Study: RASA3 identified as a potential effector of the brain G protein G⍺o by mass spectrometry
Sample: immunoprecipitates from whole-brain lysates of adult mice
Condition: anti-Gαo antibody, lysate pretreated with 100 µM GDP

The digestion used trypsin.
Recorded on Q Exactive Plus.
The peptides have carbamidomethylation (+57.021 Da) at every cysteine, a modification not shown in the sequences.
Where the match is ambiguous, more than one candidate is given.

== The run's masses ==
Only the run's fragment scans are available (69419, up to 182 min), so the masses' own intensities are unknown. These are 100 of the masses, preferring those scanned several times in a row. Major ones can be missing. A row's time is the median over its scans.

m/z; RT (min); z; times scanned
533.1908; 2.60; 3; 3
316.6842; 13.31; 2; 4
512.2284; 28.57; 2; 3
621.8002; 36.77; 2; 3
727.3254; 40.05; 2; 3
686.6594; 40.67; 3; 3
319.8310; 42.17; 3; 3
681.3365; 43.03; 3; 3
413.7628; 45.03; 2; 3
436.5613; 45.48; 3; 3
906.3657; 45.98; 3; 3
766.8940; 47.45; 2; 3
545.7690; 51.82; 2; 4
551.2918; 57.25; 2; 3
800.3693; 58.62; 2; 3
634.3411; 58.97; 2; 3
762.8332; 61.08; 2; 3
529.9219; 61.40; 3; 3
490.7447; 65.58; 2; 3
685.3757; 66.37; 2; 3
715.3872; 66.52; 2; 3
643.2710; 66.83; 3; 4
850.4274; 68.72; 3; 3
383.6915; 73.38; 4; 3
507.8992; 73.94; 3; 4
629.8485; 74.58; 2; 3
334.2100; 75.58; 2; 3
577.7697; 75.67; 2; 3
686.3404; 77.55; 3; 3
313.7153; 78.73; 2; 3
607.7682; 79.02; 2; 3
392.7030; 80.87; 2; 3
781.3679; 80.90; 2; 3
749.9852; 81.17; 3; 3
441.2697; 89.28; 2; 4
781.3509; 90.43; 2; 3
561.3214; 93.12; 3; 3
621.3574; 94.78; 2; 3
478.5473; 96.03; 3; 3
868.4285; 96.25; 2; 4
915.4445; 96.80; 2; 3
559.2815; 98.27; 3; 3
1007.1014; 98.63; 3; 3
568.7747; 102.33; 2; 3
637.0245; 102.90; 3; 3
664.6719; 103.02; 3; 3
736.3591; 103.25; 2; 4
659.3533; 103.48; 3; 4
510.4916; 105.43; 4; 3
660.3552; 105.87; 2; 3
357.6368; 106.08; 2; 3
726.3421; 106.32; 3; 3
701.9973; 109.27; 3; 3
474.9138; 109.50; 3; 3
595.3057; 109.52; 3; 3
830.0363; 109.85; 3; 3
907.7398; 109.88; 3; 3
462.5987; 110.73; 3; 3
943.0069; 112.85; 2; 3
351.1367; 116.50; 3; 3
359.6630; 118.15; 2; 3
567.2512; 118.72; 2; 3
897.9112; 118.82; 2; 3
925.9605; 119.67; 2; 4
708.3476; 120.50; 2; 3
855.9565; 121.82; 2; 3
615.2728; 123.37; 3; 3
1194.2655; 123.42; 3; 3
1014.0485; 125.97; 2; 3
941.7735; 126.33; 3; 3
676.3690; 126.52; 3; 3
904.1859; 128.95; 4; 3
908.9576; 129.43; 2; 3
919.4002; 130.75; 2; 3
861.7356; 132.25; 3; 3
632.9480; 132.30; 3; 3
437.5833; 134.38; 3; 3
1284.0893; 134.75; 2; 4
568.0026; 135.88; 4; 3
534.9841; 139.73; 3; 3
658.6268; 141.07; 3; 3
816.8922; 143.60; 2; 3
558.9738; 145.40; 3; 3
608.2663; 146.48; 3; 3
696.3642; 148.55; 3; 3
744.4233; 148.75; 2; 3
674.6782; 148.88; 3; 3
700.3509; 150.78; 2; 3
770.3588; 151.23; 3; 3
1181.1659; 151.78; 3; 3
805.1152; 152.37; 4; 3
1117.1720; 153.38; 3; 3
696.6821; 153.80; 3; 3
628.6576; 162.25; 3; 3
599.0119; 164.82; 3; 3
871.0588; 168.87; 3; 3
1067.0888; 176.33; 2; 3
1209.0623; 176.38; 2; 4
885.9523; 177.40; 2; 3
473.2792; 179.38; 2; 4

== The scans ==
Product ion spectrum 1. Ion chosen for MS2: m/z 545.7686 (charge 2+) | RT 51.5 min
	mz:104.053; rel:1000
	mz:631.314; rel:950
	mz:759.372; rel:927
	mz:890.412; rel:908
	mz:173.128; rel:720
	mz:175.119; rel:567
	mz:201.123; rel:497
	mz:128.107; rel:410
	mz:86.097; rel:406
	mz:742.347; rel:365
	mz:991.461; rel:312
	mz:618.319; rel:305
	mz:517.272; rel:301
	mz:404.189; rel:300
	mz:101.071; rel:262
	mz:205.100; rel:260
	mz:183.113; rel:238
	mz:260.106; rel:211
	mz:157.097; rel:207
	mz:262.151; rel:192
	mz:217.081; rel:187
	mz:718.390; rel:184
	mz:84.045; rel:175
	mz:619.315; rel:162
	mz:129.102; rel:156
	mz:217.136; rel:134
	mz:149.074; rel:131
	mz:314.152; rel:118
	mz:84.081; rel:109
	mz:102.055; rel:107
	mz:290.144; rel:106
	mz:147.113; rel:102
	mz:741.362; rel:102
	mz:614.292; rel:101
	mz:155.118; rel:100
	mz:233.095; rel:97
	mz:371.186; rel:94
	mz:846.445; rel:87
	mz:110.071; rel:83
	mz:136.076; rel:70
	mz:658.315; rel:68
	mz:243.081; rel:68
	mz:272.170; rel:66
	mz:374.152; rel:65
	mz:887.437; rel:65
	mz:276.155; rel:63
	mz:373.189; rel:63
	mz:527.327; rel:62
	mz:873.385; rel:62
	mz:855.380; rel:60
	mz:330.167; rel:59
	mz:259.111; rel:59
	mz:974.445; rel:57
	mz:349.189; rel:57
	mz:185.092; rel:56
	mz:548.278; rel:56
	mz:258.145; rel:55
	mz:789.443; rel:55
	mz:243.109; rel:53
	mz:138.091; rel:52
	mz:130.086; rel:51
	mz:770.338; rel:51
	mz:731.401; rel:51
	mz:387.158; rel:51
Top hit: VTMQNLNDR (99%)
Source protein: Keratin, type I cytoskeletal 10 (KRT10, P13645, Homo sapiens) (or a close relative), a common contaminant
Fragment ions: 84.045 is imm. Q-NH3, 86.097 is imm. L/I, 101.071 is imm. Q, 104.053 is imm. M, 173.128 is a2, 175.119 is y1, 183.113 is b2-H2O, 201.123 is b2, 205.100 is internal-TM-CO, 233.095 is internal-TM, 243.109 is internal-QN, 260.106 is internal-MQ, 290.144 is y2, 314.152 is b3-H2O, 371.186 is y6-H2O++, 387.158 is y3-NH3, 404.189 is y3, 517.272 is y4, 614.292 is y5-NH3, 631.314 is y5, 741.362 is y6-H2O, 742.347 is y6-NH3, 759.372 is y6, 873.385 is y7-NH3, 890.412 is y7, 991.461 is y8

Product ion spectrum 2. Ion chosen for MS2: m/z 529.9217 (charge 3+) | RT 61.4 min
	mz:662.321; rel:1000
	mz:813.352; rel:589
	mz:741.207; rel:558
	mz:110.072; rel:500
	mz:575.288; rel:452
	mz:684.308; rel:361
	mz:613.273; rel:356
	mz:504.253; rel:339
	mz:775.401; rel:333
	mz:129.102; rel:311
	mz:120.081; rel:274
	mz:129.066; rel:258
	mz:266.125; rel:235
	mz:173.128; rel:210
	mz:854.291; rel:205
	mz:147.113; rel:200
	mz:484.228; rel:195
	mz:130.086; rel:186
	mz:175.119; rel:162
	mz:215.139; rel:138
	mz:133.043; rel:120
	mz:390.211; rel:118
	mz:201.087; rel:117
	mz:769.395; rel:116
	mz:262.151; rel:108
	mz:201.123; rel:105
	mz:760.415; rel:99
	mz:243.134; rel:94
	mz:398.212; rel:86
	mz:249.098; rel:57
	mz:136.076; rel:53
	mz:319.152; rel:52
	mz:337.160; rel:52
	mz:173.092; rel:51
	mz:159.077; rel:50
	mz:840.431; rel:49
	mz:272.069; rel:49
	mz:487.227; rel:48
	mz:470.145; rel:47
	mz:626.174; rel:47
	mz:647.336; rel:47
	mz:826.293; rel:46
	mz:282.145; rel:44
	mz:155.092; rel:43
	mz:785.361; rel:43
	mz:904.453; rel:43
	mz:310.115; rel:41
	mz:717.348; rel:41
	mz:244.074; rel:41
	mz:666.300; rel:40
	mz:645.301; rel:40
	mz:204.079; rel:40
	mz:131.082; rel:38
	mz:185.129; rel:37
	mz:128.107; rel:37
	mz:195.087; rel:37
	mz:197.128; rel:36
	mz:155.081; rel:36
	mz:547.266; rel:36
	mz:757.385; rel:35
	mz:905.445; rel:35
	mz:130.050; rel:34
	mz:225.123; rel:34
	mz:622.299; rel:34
Top hit: HQAFEAELSANQSR (99%)
Source protein: Spectrin alpha chain, non-erythrocytic 1 (Sptan1, P16546)
Fragment ions: 110.072 is imm. H, 120.081 is imm. F, 131.082 is internal-SA-CO, 159.077 is internal-SA, 173.092 is internal-EA-CO, 173.128 is internal-LS-CO, 175.119 is y1, 201.087 is internal-EA, 201.123 is internal-LS, 215.139 is internal-EL-CO, 225.123 is internal-EL-H2O, 243.134 is internal-EL, 249.098 is b2-NH3, 262.151 is y2, 266.125 is b2, 319.152 is b3-H2O, 337.160 is b3, 390.211 is y3, 484.228 is b4, 487.227 is y4-NH3, 504.253 is y4, 575.288 is y5, 613.273 is b5, 645.301 is y6-NH3, 662.321 is y6, 666.300 is b6-H2O, 684.308 is b6, 757.385 is y7-H2O, 775.401 is y7, 785.361 is a7, 813.352 is b7, 904.453 is y8

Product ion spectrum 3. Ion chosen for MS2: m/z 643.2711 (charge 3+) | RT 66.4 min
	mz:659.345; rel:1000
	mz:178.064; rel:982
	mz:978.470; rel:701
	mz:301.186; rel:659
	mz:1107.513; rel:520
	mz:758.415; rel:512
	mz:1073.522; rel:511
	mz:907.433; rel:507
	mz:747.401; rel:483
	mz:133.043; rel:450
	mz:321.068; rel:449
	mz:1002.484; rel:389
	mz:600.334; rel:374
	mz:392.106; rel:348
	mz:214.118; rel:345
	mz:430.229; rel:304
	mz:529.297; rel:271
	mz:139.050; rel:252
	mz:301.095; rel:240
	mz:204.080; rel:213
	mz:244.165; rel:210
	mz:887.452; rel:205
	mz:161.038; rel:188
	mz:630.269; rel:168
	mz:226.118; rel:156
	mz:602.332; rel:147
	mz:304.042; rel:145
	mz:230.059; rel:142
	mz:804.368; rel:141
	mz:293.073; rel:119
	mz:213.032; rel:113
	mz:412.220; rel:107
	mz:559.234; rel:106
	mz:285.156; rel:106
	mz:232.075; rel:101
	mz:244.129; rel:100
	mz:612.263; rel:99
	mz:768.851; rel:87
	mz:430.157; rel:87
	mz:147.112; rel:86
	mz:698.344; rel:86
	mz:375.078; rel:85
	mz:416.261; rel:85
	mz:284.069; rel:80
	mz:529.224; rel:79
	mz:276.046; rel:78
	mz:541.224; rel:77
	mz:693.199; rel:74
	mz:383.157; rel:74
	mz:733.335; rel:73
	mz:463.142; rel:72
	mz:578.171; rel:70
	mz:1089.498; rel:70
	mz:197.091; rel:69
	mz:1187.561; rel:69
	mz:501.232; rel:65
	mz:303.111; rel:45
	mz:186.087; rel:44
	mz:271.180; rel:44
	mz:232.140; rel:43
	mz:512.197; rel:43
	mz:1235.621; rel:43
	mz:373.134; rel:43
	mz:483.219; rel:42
Top hit: CCAADDKEACFAVEGPK (99%)
Source protein: Albumin (ALB, P02769, Bos taurus), a common contaminant
Fragment ions: 133.043 is a1, 147.112 is y1, 204.080 is internal-CA-CO, 232.075 is internal-CA, 244.129 is internal-DK, 244.165 is y2, 293.073 is a2, 301.186 is y3, 303.111 is internal-CAA, 321.068 is b2, 373.134 is internal-AADD, 392.106 is b3, 412.220 is y4-H2O, 430.229 is y4, 463.142 is b4, 529.297 is y5, 578.171 is b5, 600.334 is y6, 693.199 is b6, 733.335 is y13++, 747.401 is y7, 768.851 is y14++, 804.368 is y15++, 907.433 is y8, 978.470 is y9, 1089.498 is y10-H2O, 1107.513 is y10
Probably mixed in: VNADEVGGEALGR, 2+, precursor 643.82. Ions: 214.118 is b2, 232.140 is y2, 285.156 is b3, 416.261 is y4, 529.224 is b5, 659.345 is y7, 758.415 is y8, 887.452 is y9, 1002.484 is y10, 1073.522 is y11, 1187.561 is y12

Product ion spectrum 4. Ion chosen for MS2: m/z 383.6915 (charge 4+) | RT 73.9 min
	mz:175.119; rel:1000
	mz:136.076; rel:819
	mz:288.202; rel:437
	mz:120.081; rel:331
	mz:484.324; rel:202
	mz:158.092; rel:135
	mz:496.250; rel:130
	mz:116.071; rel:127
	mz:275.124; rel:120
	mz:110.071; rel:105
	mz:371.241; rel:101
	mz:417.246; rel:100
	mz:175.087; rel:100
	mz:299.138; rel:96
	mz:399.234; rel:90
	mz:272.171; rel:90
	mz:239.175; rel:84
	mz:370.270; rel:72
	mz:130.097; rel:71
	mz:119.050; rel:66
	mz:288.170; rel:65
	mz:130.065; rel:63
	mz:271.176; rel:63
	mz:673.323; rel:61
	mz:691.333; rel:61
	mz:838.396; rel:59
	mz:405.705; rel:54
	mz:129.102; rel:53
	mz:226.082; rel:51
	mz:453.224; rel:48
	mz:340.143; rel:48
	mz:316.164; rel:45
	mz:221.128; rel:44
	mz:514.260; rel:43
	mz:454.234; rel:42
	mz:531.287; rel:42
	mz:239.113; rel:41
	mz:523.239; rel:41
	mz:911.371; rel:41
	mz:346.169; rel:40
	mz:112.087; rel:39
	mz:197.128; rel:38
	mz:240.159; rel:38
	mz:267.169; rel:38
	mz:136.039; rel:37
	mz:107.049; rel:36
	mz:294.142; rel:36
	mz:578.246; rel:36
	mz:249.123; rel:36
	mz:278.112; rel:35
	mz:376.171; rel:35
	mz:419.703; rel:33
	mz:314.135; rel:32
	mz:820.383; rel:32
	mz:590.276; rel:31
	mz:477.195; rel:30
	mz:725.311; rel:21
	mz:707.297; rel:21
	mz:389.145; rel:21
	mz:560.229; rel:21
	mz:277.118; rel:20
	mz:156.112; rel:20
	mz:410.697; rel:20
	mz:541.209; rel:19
Top hit: TIPIDGDFFSYTR (80%)
Source protein: Aldehyde dehydrogenase, mitochondrial (Aldh2, P47738), if the peptide is right
Fragment ions: 112.087 is imm. R-NH3, 120.081 is imm. F, 136.076 is imm. Y, 158.092 is y1-NH3, 175.119 is y1, 197.128 is b2-H2O, 410.697 is y6++, 673.323 is y5, 820.383 is y6

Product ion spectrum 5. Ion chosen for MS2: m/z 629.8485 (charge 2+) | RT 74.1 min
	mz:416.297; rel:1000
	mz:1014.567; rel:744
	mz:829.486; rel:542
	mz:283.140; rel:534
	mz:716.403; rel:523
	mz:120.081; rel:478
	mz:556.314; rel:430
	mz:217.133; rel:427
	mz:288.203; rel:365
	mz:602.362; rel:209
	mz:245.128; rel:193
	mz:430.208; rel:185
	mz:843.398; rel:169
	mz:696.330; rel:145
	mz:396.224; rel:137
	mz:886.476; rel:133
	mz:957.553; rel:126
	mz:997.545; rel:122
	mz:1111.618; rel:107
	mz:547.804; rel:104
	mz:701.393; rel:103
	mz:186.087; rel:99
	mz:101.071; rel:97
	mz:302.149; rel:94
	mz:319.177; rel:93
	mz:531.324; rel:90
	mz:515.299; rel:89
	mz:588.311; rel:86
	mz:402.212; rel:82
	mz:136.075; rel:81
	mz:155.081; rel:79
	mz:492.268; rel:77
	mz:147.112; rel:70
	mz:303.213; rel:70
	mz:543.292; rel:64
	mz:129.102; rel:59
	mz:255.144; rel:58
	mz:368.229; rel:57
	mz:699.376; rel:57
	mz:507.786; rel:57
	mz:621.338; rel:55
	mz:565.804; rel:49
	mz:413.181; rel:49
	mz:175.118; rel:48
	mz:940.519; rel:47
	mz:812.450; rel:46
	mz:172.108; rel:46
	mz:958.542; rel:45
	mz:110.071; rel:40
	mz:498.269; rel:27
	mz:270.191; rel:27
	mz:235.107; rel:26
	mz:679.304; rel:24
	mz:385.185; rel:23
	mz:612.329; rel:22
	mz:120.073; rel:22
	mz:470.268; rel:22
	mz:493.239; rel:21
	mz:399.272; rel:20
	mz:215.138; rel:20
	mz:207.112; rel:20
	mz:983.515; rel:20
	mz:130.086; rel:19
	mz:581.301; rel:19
Top hit: FPGQLNADLRK (99%)
Source protein: Tubulin beta-2A chain (Tubb2a, Q7TMM9) (or a close relative)
Fragment ions: 101.071 is imm. Q, 120.081 is imm. F, 129.102 is y1-H2O, 130.086 is y1-NH3, 147.112 is y1, 155.081 is internal-PG, 186.087 is internal-GQ, 217.133 is a2, 245.128 is b2, 270.191 is internal-LR, 283.140 is internal-PGQ, 302.149 is b3, 303.213 is y2, 396.224 is internal-PGQL, 399.272 is y3-NH3, 402.212 is a4, 413.181 is b4-NH3, 416.297 is y3, 430.208 is b4, 470.268 is y8-H2O++, 507.786 is y9++, 515.299 is a5, 531.324 is y4, 543.292 is b5, 547.804 is y10-NH3++, 556.314 is y10++, 581.301 is internal-PGQLNA, 602.362 is y5, 621.338 is precursor-NH3++, 699.376 is y6-NH3, 716.403 is y6, 829.486 is y7, 843.398 is b8, 940.519 is y8-NH3, 957.553 is y8, 997.545 is y9-NH3, 1014.567 is y9, 1111.618 is y10

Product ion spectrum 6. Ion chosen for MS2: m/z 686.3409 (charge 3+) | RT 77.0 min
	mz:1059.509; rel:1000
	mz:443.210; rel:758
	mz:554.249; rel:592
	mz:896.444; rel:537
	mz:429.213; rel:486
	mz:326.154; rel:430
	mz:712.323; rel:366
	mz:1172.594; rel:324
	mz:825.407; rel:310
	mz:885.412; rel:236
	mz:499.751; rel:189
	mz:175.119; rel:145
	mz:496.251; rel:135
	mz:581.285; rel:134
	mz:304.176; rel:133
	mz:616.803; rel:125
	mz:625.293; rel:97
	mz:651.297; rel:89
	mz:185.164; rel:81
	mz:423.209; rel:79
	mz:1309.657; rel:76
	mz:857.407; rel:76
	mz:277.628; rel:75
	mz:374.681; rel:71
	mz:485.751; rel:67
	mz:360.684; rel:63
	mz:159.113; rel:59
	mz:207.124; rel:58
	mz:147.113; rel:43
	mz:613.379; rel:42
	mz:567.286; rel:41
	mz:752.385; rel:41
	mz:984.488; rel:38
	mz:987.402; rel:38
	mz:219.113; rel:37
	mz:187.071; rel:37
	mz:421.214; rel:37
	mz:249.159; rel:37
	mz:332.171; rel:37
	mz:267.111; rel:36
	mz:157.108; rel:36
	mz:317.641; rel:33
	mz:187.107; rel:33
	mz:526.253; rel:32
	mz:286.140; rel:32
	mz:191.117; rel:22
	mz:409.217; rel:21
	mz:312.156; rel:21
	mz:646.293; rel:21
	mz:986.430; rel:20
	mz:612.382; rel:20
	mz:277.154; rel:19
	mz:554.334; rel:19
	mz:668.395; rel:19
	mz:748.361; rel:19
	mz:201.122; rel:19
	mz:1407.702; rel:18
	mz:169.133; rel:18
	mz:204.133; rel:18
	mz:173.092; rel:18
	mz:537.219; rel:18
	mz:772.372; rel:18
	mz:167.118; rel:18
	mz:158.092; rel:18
Top hit: RHEMPPHIYAISESAYR (99%)
Source protein: Myosin-10 (Myh10, Q61879)
Fragment ions: 157.108 is y1-H2O, 158.092 is y1-NH3, 175.119 is y1, 201.122 is internal-IS, 249.159 is internal-IY-CO, 267.111 is internal-HE, 277.154 is internal-IY, 277.628 is b4++, 317.641 is b5-NH3++, 326.154 is b5++, 332.171 is internal-PPH, 374.681 is b6++, 409.217 is y3, 423.209 is b3, 443.210 is b7++, 496.251 is y4, 499.751 is b8++, 526.253 is a4, 537.219 is b4-NH3, 554.249 is b4, 581.285 is b9++, 616.803 is b10++, 625.293 is y5, 651.297 is b5, 712.323 is y6, 748.361 is b6, 752.385 is y13++, 772.372 is b13-H2O++, 825.407 is y7, 885.412 is b7, 896.444 is y8, 1059.509 is y9, 1172.594 is y10, 1309.657 is y11

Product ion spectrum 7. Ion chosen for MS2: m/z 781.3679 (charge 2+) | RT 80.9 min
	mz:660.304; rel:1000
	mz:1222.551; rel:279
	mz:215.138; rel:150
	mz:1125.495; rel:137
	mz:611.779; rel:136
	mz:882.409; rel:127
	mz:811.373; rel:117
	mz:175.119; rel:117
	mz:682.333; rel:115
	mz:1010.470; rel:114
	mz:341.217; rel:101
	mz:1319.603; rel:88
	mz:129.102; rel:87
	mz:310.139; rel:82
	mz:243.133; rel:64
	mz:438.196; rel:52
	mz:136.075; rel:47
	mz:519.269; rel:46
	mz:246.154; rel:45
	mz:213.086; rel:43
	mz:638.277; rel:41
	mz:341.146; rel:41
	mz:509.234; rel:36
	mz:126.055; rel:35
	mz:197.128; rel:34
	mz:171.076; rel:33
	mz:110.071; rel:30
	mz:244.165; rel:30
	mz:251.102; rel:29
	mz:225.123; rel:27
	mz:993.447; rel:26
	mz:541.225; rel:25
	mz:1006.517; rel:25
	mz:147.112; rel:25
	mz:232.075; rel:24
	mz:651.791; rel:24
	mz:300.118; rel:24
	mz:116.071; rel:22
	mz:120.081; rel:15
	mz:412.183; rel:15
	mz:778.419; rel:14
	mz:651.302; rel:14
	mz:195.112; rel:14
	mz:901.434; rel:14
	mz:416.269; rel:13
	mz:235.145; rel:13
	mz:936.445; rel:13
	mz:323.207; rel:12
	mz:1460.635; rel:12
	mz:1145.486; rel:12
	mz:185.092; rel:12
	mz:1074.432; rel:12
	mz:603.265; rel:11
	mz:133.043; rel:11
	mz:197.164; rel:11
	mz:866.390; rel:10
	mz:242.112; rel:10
Top hit: ELPPDQAEYCIAR (99%)
Source protein: Alpha-actinin-4 (Actn4, P57780) (or a close relative)
Fragment ions: 133.043 is imm. C(cam), 136.075 is imm. Y, 175.119 is y1, 185.092 is internal-PD-CO, 195.112 is internal-PP, 213.086 is internal-PD, 215.138 is a2, 225.123 is b2-H2O, 243.133 is b2, 246.154 is y2, 310.139 is internal-PPD, 341.146 is internal-PDQ, 412.183 is internal-PDQA, 438.196 is internal-PPDQ, 509.234 is internal-PPDQA, 519.269 is y4, 541.225 is internal-PDQAE, 603.265 is y10-NH3++, 611.779 is y10++, 638.277 is internal-PPDQAE, 651.302 is y11-H2O++, 651.791 is y11-NH3++, 660.304 is y11++, 682.333 is y5, 811.373 is y6, 882.409 is y7, 993.447 is y8-NH3, 1010.470 is y8, 1125.495 is y9, 1222.551 is y10, 1319.603 is y11

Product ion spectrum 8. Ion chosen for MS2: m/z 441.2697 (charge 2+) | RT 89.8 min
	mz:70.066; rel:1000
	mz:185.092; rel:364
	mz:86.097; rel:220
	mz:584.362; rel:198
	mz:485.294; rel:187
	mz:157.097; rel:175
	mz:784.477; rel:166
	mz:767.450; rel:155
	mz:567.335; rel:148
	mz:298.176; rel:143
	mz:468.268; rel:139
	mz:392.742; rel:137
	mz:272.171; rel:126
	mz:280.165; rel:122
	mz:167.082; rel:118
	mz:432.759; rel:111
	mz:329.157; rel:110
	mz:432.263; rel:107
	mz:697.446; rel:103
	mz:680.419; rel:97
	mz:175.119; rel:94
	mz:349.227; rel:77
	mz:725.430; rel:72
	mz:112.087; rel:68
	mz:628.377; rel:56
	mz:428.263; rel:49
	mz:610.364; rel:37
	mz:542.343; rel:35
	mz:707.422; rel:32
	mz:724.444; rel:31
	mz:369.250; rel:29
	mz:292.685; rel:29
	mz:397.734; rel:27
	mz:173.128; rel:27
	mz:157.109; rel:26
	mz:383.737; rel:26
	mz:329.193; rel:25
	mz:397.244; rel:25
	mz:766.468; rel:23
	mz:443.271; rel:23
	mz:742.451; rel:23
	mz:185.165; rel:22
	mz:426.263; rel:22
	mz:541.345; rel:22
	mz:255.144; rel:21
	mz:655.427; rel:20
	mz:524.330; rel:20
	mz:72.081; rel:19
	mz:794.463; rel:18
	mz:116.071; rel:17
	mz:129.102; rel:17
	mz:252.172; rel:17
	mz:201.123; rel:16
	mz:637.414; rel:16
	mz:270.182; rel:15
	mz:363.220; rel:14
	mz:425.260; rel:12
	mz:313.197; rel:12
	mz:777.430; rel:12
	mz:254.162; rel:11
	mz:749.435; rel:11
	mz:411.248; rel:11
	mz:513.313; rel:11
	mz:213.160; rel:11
Top hit: PSIVGRPR (99%)
Source protein: Actin, cytoplasmic 2 (Actg1, P63260) (or a close relative)
Fragment ions: 70.066 is imm. P, 72.081 is imm. V, 86.097 is imm. L/I, 112.087 is imm. R-NH3, 157.097 is a2, 157.109 is y1-H2O, 167.082 is b2-H2O, 173.128 is internal-SI-CO, 175.119 is y1, 185.092 is b2, 185.165 is internal-IV-CO, 201.123 is internal-SI, 213.160 is internal-IV, 254.162 is y2-H2O, 255.144 is y2-NH3, 270.182 is a3, 272.171 is y2, 280.165 is b3-H2O, 292.685 is y5++, 298.176 is b3, 313.197 is internal-VGR, 349.227 is y6++, 369.250 is a4, 383.737 is y7-H2O++, 392.742 is y7++, 397.244 is b4, 411.248 is y3-NH3, 432.263 is precursor-H2O++, 432.759 is precursor-NH3++, 468.268 is y4-NH3, 485.294 is y4, 567.335 is y5-NH3, 584.362 is y5, 610.364 is b6, 680.419 is y6-NH3, 697.446 is y6, 707.422 is b7, 766.468 is y7-H2O, 767.450 is y7-NH3, 784.477 is y7

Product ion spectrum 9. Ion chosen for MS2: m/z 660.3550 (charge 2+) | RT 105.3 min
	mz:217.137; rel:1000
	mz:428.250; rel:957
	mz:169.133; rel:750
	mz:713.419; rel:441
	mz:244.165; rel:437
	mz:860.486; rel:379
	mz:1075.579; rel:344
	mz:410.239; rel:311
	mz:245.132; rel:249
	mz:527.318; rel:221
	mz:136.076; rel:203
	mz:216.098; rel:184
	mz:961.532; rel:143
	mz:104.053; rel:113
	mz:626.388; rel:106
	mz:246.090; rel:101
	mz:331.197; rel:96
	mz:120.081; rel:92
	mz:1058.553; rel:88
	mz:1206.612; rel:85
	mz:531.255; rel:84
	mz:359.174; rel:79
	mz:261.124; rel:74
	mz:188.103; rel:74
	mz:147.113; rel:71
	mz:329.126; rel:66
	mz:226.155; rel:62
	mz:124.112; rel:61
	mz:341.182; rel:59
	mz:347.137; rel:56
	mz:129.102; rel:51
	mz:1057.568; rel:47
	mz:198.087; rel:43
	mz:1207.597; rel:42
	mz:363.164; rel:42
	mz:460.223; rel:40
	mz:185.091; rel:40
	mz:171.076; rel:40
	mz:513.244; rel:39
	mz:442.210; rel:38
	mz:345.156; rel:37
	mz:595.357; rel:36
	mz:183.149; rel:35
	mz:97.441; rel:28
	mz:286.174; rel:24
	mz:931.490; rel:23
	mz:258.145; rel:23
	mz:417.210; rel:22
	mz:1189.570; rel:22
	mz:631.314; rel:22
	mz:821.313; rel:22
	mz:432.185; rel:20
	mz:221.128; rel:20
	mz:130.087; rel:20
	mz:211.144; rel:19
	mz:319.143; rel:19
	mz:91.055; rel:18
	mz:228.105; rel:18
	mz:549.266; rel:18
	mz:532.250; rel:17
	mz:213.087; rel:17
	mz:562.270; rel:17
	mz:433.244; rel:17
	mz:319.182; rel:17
Top hit: IMNTFSVVPSPK (99%)
Source protein: Tubulin beta-4B chain (Tubb4b, P68372) (or a close relative)
Fragment ions: 104.053 is imm. M, 120.081 is imm. F, 129.102 is y1-H2O, 130.087 is y1-NH3, 147.113 is y1, 185.091 is internal-PS, 188.103 is internal-NT-CO, 198.087 is internal-NT-H2O, 216.098 is internal-NT, 217.137 is a2, 226.155 is y2-H2O, 244.165 is y2, 245.132 is b2, 246.090 is internal-MN, 286.174 is internal-SVV, 329.126 is internal-MNT-H2O, 331.197 is y3, 345.156 is internal-NTF-H2O, 347.137 is internal-MNT, 359.174 is b3, 363.164 is internal-NTF, 410.239 is y4-H2O, 428.250 is y4, 433.244 is internal-FSVV, 442.210 is b4-H2O, 460.223 is b4, 527.318 is y5, 626.388 is y6, 713.419 is y7, 860.486 is y8, 961.532 is y9, 1057.568 is y10-H2O, 1075.579 is y10, 1206.612 is y11

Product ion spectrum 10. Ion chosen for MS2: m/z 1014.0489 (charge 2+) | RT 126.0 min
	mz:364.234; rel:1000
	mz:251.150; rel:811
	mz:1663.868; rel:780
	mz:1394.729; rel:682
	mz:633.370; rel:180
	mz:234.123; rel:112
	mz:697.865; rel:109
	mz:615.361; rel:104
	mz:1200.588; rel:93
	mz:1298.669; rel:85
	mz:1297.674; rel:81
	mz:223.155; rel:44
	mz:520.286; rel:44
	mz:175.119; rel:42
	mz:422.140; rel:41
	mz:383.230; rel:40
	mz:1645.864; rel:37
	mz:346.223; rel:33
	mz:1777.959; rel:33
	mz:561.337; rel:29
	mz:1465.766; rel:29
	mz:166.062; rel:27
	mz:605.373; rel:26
Top hit: LHLPTAPPPLNEGESLVSR (90%)
Source protein: Isoform 2 of Ankyrin-2 (Ank2, Q8C8R3-2)
Fragment ions: 175.119 is y1, 223.155 is a2, 251.150 is b2, 346.223 is b3-H2O, 364.234 is b3, 383.230 is internal-LPTA, 561.337 is y5, 605.373 is a6, 615.361 is b6-H2O, 633.370 is b6, 697.865 is y13++, 1297.674 is y12, 1298.669 is y12 isotope, 1394.729 is y13, 1465.766 is y14, 1645.864 is y16-H2O, 1663.868 is y16

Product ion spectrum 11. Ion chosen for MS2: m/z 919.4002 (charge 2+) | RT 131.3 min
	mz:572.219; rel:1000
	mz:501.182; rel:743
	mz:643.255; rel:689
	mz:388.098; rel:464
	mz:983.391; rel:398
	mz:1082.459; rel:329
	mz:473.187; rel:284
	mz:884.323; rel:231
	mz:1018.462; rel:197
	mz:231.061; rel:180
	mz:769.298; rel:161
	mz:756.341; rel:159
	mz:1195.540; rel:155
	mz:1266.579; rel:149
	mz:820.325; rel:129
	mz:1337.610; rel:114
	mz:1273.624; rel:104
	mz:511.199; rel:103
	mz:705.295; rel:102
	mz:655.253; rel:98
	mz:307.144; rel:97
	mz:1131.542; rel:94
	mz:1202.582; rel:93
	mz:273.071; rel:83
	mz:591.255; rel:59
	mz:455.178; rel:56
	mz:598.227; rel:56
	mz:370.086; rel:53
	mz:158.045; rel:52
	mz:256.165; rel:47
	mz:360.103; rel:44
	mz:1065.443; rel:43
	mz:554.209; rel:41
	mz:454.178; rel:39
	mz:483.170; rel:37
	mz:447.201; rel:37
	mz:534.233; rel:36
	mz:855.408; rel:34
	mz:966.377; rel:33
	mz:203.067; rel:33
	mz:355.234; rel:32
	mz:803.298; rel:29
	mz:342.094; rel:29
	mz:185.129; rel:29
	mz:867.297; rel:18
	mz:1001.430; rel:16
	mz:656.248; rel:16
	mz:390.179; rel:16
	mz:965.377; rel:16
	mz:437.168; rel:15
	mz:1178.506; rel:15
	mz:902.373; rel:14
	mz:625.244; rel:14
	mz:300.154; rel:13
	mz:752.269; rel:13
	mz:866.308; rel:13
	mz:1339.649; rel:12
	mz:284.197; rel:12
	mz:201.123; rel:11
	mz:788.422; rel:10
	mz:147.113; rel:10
Top hit: [Acetyl]-DDDIAALVVDNGSGM[Oxidation]CK (99%)
Source protein: Actin, cytoplasmic 1 (Actb, P60710)
Fragment ions: 147.113 is y1, 158.045 is b1, 185.129 is internal-IA, 203.067 is internal-DD-CO, 231.061 is internal-DD, 256.165 is internal-IAA, 273.071 is b2, 284.197 is internal-ALV, 300.154 is internal-DIA, 307.144 is y2, 355.234 is internal-AALV, 360.103 is a3, 370.086 is b3-H2O, 388.098 is b3, 390.179 is y3-CH4SO, 447.201 is y4-CH4SO, 454.178 is y3, 473.187 is a4, 483.170 is b4-H2O, 501.182 is b4, 511.199 is y4, 534.233 is y5-CH4SO, 554.209 is b5-H2O, 572.219 is b5, 591.255 is y6-CH4SO, 598.227 is y5, 625.244 is b6-H2O, 643.255 is b6, 655.253 is y6, 705.295 is y7-CH4SO, 752.269 is y7-NH3, 756.341 is b7, 769.298 is y7, 820.325 is y8-CH4SO, 855.408 is b8, 866.308 is y8-H2O, 867.297 is y8-NH3, 884.323 is y8, 965.377 is y9-H2O, 983.391 is y9, 1018.462 is y10-CH4SO, 1065.443 is y10-NH3, 1082.459 is y10, 1131.542 is y11-CH4SO, 1178.506 is y11-NH3, 1195.540 is y11, 1202.582 is y12-CH4SO, 1266.579 is y12, 1273.624 is y13-CH4SO, 1337.610 is y13

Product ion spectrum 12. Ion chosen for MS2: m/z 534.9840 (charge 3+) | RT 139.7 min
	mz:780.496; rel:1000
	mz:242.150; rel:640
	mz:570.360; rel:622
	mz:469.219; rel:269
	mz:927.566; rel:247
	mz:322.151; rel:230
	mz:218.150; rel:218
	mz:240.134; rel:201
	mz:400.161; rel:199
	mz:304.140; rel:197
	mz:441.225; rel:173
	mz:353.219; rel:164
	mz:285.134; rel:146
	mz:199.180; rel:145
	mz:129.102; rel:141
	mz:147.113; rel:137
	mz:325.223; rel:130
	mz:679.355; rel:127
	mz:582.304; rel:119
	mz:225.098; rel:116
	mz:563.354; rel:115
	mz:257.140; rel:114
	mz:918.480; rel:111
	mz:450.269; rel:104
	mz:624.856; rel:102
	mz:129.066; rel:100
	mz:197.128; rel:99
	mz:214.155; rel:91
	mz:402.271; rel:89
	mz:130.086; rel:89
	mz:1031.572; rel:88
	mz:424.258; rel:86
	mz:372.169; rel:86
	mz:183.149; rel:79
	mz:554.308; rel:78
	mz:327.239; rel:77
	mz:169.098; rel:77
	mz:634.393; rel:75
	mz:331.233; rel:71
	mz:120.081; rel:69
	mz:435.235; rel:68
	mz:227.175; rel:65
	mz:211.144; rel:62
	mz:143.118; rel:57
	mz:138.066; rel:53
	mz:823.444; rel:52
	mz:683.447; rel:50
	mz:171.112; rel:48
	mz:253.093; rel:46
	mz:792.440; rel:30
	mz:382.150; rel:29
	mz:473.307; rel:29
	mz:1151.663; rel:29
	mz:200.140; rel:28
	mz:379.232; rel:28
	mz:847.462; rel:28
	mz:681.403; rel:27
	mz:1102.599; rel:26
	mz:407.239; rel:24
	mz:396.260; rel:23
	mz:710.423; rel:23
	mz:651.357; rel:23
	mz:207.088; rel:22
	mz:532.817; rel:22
Top hit: AGILPSHFPLPAAIAK (99%)
Source protein: Ankyrin-2 (Ank2, Q8C8R3)
Fragment ions: 120.081 is imm. F, 129.066 is b2, 129.102 is y1-H2O, 130.086 is y1-NH3, 143.118 is internal-GI-CO, 147.113 is y1, 169.098 is internal-PA, 171.112 is internal-GI, 183.149 is internal-LP-CO, 199.180 is internal-IL-CO, 200.140 is y2-H2O, 207.088 is internal-SH-H2O, 211.144 is internal-LP, 214.155 is a3, 218.150 is y2, 225.098 is internal-SH, 227.175 is internal-IL, 240.134 is internal-PAA, 242.150 is b3, 257.140 is internal-HF-CO, 285.134 is internal-HF, 304.140 is internal-PSH-H2O, 322.151 is internal-PSH, 331.233 is y3, 353.219 is internal-LPAA, 372.169 is internal-SHF, 379.232 is internal-PLPA, 402.271 is y4, 435.235 is internal-LPSH, 450.269 is internal-PLPAA, 469.219 is internal-PSHF, 473.307 is y5, 532.817 is y10++, 563.354 is internal-PLPAAI, 570.360 is y6, 624.856 is y12++, 679.355 is internal-PSHFPL, 681.403 is y13++, 683.447 is y7, 780.496 is y8, 823.444 is b8, 927.566 is y9, 1151.663 is y11

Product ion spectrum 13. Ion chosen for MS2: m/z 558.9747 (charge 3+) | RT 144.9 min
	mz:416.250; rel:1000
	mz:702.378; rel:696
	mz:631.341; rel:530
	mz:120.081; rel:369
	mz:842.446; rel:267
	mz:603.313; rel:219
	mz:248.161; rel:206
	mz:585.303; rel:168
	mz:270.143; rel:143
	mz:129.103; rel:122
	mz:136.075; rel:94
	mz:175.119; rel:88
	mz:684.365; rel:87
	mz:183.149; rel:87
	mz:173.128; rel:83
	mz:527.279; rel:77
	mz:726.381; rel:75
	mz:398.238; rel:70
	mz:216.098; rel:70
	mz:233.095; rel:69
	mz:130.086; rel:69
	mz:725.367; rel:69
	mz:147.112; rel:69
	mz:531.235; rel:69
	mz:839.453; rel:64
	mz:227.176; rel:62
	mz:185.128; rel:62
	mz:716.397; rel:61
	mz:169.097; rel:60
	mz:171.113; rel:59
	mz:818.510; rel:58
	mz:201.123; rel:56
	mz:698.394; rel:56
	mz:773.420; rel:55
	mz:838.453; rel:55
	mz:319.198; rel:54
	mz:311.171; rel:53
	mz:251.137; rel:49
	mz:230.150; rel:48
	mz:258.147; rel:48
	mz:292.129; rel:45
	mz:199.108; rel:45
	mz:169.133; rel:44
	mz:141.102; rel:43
Top hit: TPIGSFLGSLASQPATK (99%)
Source protein: Acetyl-CoA acetyltransferase, mitochondrial (Acat1, Q8QZT1)
Fragment ions: 120.081 is imm. F, 129.103 is y1-H2O, 130.086 is y1-NH3, 141.102 is internal-PA-CO, 147.112 is y1, 169.097 is internal-PA, 171.113 is a2, 173.128 is internal-SL-CO, 185.128 is internal-LA, 199.108 is b2, 201.123 is internal-SL, 216.098 is internal-SQ, 230.150 is y2-H2O, 248.161 is y2, 258.147 is internal-IGS, 270.143 is internal-PAT, 292.129 is internal-GSF, 319.198 is y3, 398.238 is y4-H2O, 416.250 is y4, 527.279 is y5-NH3, 585.303 is b6-H2O, 603.313 is b6, 631.341 is y6, 684.365 is y7-H2O, 698.394 is b7-H2O, 702.378 is y7, 716.397 is b7, 773.420 is b8, 842.446 is b9-H2O

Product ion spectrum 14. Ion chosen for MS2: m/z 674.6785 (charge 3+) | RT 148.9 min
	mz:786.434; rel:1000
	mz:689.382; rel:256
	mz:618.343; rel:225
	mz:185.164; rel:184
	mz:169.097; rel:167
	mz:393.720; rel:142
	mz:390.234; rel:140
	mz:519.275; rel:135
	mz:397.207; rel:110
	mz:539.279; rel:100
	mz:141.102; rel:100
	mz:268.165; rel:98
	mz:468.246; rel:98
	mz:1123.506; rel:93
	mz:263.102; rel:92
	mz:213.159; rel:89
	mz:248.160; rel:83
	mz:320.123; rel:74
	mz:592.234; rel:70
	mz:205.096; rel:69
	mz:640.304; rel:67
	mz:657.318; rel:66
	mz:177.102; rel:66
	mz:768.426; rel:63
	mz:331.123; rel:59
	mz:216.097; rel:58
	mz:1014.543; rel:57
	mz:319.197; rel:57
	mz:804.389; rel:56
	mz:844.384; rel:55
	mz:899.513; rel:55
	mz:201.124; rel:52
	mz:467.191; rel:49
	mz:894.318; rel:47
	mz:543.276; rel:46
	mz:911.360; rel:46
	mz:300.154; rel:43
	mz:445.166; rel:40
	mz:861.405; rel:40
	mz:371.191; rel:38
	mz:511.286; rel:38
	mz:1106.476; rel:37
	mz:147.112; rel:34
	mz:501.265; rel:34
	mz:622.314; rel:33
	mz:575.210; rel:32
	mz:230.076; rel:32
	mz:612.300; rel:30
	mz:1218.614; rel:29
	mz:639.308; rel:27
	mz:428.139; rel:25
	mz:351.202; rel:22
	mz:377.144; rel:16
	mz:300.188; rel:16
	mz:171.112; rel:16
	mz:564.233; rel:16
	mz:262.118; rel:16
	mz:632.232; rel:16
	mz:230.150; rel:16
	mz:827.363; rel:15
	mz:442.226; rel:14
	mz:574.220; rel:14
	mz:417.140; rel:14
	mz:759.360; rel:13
Top hit: LVSQDNFGFDLPAVEAATK (99%)
Source protein: Spectrin beta chain, non-erythrocytic 1 (Sptbn1, Q62261)
Fragment ions: 141.102 is internal-PA-CO, 147.112 is y1, 169.097 is internal-PA, 171.112 is internal-AV, 177.102 is internal-FG-CO, 185.164 is a2, 205.096 is internal-FG, 213.159 is b2, 216.097 is internal-SQ, 230.076 is internal-DN, 230.150 is y2-H2O, 248.160 is y2, 262.118 is internal-NF, 263.102 is internal-FD, 268.165 is internal-PAV, 300.154 is internal-AVE, 300.188 is b3, 319.197 is y3, 320.123 is internal-GFD, 331.123 is internal-SQD, 371.191 is internal-AVEA, 377.144 is internal-DNF, 390.234 is y4, 393.720 is y8++, 397.207 is internal-DLPA, 445.166 is internal-SQDN, 467.191 is internal-FGFD, 468.246 is internal-PAVEA, 501.265 is y5-H2O, 519.275 is y5, 539.279 is internal-PAVEAA, 543.276 is b5, 618.343 is y6, 639.308 is b6-H2O, 657.318 is b6, 689.382 is y7, 768.426 is y8-H2O, 786.434 is y8, 804.389 is b7, 844.384 is b8-NH3, 861.405 is b8, 899.513 is y9, 1014.543 is y10, 1106.476 is b10-NH3, 1123.506 is b10

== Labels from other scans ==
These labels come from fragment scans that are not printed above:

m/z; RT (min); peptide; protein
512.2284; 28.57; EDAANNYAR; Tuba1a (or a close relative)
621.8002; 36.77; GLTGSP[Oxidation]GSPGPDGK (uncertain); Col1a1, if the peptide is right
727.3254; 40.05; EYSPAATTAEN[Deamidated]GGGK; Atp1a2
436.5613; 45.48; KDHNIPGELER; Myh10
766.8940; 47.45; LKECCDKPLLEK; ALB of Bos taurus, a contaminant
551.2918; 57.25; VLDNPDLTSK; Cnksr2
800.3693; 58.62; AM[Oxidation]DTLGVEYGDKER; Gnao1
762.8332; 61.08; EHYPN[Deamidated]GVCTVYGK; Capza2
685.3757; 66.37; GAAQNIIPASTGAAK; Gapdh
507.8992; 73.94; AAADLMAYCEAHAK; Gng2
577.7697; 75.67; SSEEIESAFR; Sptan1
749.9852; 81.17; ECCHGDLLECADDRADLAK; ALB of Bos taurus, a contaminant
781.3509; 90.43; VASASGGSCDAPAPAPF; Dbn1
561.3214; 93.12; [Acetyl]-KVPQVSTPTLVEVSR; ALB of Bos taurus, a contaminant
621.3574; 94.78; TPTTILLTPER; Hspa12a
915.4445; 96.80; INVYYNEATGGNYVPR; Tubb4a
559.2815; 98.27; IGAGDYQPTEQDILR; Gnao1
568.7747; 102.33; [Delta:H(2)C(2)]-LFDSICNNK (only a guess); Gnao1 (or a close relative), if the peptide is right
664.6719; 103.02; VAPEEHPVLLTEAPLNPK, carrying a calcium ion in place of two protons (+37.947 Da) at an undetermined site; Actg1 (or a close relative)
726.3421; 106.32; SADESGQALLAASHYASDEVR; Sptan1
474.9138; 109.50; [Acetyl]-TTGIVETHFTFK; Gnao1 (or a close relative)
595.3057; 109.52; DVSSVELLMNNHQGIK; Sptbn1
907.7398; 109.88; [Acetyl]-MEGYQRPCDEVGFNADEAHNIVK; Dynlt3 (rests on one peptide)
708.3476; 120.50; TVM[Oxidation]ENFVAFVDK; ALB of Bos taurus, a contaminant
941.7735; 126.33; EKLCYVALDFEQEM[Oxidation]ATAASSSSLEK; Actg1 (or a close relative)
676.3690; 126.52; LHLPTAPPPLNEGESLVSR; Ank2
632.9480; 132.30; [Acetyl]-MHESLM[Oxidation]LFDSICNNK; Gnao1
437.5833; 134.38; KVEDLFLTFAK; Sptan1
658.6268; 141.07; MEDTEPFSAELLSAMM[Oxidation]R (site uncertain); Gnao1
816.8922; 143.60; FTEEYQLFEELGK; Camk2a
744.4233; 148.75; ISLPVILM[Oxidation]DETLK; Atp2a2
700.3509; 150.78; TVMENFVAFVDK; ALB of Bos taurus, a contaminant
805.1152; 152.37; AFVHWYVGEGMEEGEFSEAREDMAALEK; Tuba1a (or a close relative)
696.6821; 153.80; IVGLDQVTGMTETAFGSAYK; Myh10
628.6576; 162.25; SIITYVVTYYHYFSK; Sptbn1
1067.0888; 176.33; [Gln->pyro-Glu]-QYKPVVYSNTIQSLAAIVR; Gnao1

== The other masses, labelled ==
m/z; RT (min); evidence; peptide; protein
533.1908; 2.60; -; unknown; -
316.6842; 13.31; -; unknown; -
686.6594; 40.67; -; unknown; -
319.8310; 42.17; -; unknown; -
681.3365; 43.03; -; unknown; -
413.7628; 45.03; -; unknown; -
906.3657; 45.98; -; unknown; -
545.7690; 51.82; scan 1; VTMQNLNDR; KRT10 of Homo sapiens (or a close relative), a contaminant
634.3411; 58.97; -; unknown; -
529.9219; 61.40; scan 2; HQAFEAELSANQSR; Sptan1
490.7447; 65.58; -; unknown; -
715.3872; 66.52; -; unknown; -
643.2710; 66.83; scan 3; CCAADDKEACFAVEGPK; ALB of Bos taurus, a contaminant
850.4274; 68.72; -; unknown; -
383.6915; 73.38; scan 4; TIPIDGDFFSYTR (uncertain); Aldh2, if the peptide is right
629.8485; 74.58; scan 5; FPGQLNADLRK; Tubb2a (or a close relative)
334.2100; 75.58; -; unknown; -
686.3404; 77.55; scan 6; RHEMPPHIYAISESAYR; Myh10
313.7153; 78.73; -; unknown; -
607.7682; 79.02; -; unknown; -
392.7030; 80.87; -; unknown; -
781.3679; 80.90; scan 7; ELPPDQAEYCIAR; Actn4 (or a close relative)
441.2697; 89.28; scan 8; PSIVGRPR; Actg1 (or a close relative)
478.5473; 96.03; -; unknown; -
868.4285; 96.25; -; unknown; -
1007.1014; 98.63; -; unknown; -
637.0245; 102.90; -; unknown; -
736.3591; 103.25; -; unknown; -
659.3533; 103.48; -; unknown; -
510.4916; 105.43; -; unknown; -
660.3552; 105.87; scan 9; IMNTFSVVPSPK; Tubb4b (or a close relative)
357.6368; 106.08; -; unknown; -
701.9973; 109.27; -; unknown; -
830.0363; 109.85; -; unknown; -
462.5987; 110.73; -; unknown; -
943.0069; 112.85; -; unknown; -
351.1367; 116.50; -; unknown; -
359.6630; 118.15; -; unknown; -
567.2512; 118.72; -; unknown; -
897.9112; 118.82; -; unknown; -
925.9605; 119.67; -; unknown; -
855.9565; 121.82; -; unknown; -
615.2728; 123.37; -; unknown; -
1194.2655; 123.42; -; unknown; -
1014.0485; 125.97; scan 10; LHLPTAPPPLNEGESLVSR; Ank2
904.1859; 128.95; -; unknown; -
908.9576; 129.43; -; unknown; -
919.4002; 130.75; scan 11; [Acetyl]-DDDIAALVVDNGSGM[Oxidation]CK; Actb
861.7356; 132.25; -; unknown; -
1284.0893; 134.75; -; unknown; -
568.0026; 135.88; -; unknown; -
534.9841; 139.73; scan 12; AGILPSHFPLPAAIAK; Ank2
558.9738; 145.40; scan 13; TPIGSFLGSLASQPATK; Acat1
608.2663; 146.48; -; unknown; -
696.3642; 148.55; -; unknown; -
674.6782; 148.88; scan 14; LVSQDNFGFDLPAVEAATK; Sptbn1
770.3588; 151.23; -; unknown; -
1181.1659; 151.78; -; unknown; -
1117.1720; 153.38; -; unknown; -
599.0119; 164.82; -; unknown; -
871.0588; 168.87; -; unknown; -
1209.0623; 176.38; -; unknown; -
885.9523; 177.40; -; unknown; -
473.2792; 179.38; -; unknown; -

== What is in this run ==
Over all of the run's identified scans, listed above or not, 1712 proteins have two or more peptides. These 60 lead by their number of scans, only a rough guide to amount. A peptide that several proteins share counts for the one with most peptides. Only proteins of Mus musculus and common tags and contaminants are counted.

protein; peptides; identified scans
Actin, cytoplasmic 2 (Actg1, P63260); 84; 1007
Spectrin alpha chain, non-erythrocytic 1 (Sptan1, P16546); 267; 881
Myosin-10 (Myh10, Q61879); 219; 848
Spectrin beta chain, non-erythrocytic 1 (Sptbn1, Q62261); 223; 715
Albumin (ALB, P02769, Bos taurus), a common contaminant; 100; 693
Guanine nucleotide-binding protein G(o) subunit alpha (Gnao1, P18872); 66; 602
Ankyrin-2 (Ank2, Q8C8R3); 222; 565
Tubulin beta-2A chain (Tubb2a, Q7TMM9); 53; 365
Myosin-9 (Myh9, Q8VDD5); 158; 362
Tubulin alpha-1A chain (Tuba1a, P68369) (or a close relative); 42; 309
Unconventional myosin-Va (Myo5a, Q99104); 137; 307
Drebrin (Dbn1, Q9QXS6); 62; 216
Guanine nucleotide-binding protein G(I)/G(S)/G(T) subunit beta-2 (Gnb2, P62880); 37; 211
Unconventional myosin-XVIIIa (Myo18a, Q9JMH9); 119; 187
Myosin phosphatase Rho-interacting protein (Mprip, Q5SWZ5); 116; 182
Spectrin beta chain (Sptbn2, Q68FG2); 117; 172
Guanine nucleotide-binding protein G(I)/G(S)/G(T) subunit beta-1 (Gnb1, P62874); 19; 168
Calcium/calmodulin-dependent protein kinase type II subunit beta (Camk2b, P28652); 39; 158
Sodium/potassium-transporting ATPase subunit alpha-2 (Atp1a2, Q6PIE5); 60; 155
Myosin-14 (Myh14, Q6URW6); 97; 147
Keratin, type II cytoskeletal 1 (KRT1, P04264, Homo sapiens), a common contaminant; 42; 144
Glyceraldehyde-3-phosphate dehydrogenase (Gapdh, P16858); 31; 113
Clathrin heavy chain 1 (Cltc, Q68FD5); 72; 109
Keratin, type I cytoskeletal 10 (KRT10, P13645, Homo sapiens), a common contaminant; 38; 109
Keratin, type II cytoskeletal 2 epidermal (KRT2, P35908, Homo sapiens), a common contaminant; 50; 104
Heat shock cognate 71 kDa protein (Hspa8, P63017); 42; 103
Dihydropyrimidinase-related protein 2 (Dpysl2, O08553); 35; 98
Cytoplasmic dynein 1 heavy chain 1 (Dync1h1, Q9JHU4); 89; 96
Plectin (Plec, Q9QXS1); 88; 94
Signal-induced proliferation-associated 1-like protein 1 (Sipa1l1, Q8C0T5); 71; 94
Calcium/calmodulin-dependent protein kinase type II subunit alpha (Camk2a, P11798); 28; 92
Alpha-actinin-4 (Actn4, P57780); 53; 90
Neurabin-2 (Ppp1r9b, Q6R891); 49; 90
Sodium/potassium-transporting ATPase subunit alpha-3 (Atp1a3, Q6PIC6); 35; 88
Sarcoplasmic/endoplasmic reticulum calcium ATPase 2 (Atp2a2, O55143); 45; 85
Unconventional myosin-VI (Myo6, Q64331); 61; 82
Tubulin beta-4B chain (Tubb4b, P68372); 12; 79
Microtubule-actin cross-linking factor 1, isoforms 1/2/3/4 (Macf1, Q9QXZ0); 76; 78
Dynamin-1 (Dnm1, P39053); 46; 73
Alpha-adducin (Add1, Q9QYC0); 36; 73
Glutamine synthetase (Glul, P15105); 27; 71
DmX-like protein 2 (Dmxl2, Q8BPN8); 63; 70
[F-actin]-monooxygenase MICAL3 (Mical3, Q8CJ19); 57; 70
Microtubule-associated protein 2 (Map2, P20357); 52; 70
Neurabin-1 (Ppp1r9a, H3BJD6); 42; 70
Elongation factor 1-alpha 1 (Eef1a1, P10126); 25; 70
SRC kinase signaling inhibitor 1 (Srcin1, Q9QWI6); 49; 68
Actin-binding LIM protein 1 (Ablim1, Q8K4G5); 41; 68
Band 4.1-like protein 3 (Epb41l3, Q9WV92); 46; 65
AP-2 complex subunit beta (Ap2b1, Q9DBG3); 45; 65
Glutamate dehydrogenase 1, mitochondrial (Glud1, P26443); 28; 62
Neurochondrin (Ncdn, Q9Z0E0); 34; 61
Dihydropyrimidinase-related protein 1 (Crmp1, P97427); 25; 61
Inositol 1,4,5-trisphosphate-gated calcium channel ITPR1 (Itpr1, P11881); 51; 60
Excitatory amino acid transporter 2 (Slc1a2, P43006); 20; 59
Cullin-associated NEDD8-dissociated protein 1 (Cand1, Q6ZQ38); 44; 58
LIM and calponin homology domains-containing protein 1 (Limch1, Q3UH68); 50; 57
Hemoglobin subunit beta-2 (Hbb-b2, P02089); 20; 57
WD repeat-containing protein 7 (Wdr7, Q920I9); 47; 56
Alpha-actinin-1 (Actn1, Q7TPR4); 34; 56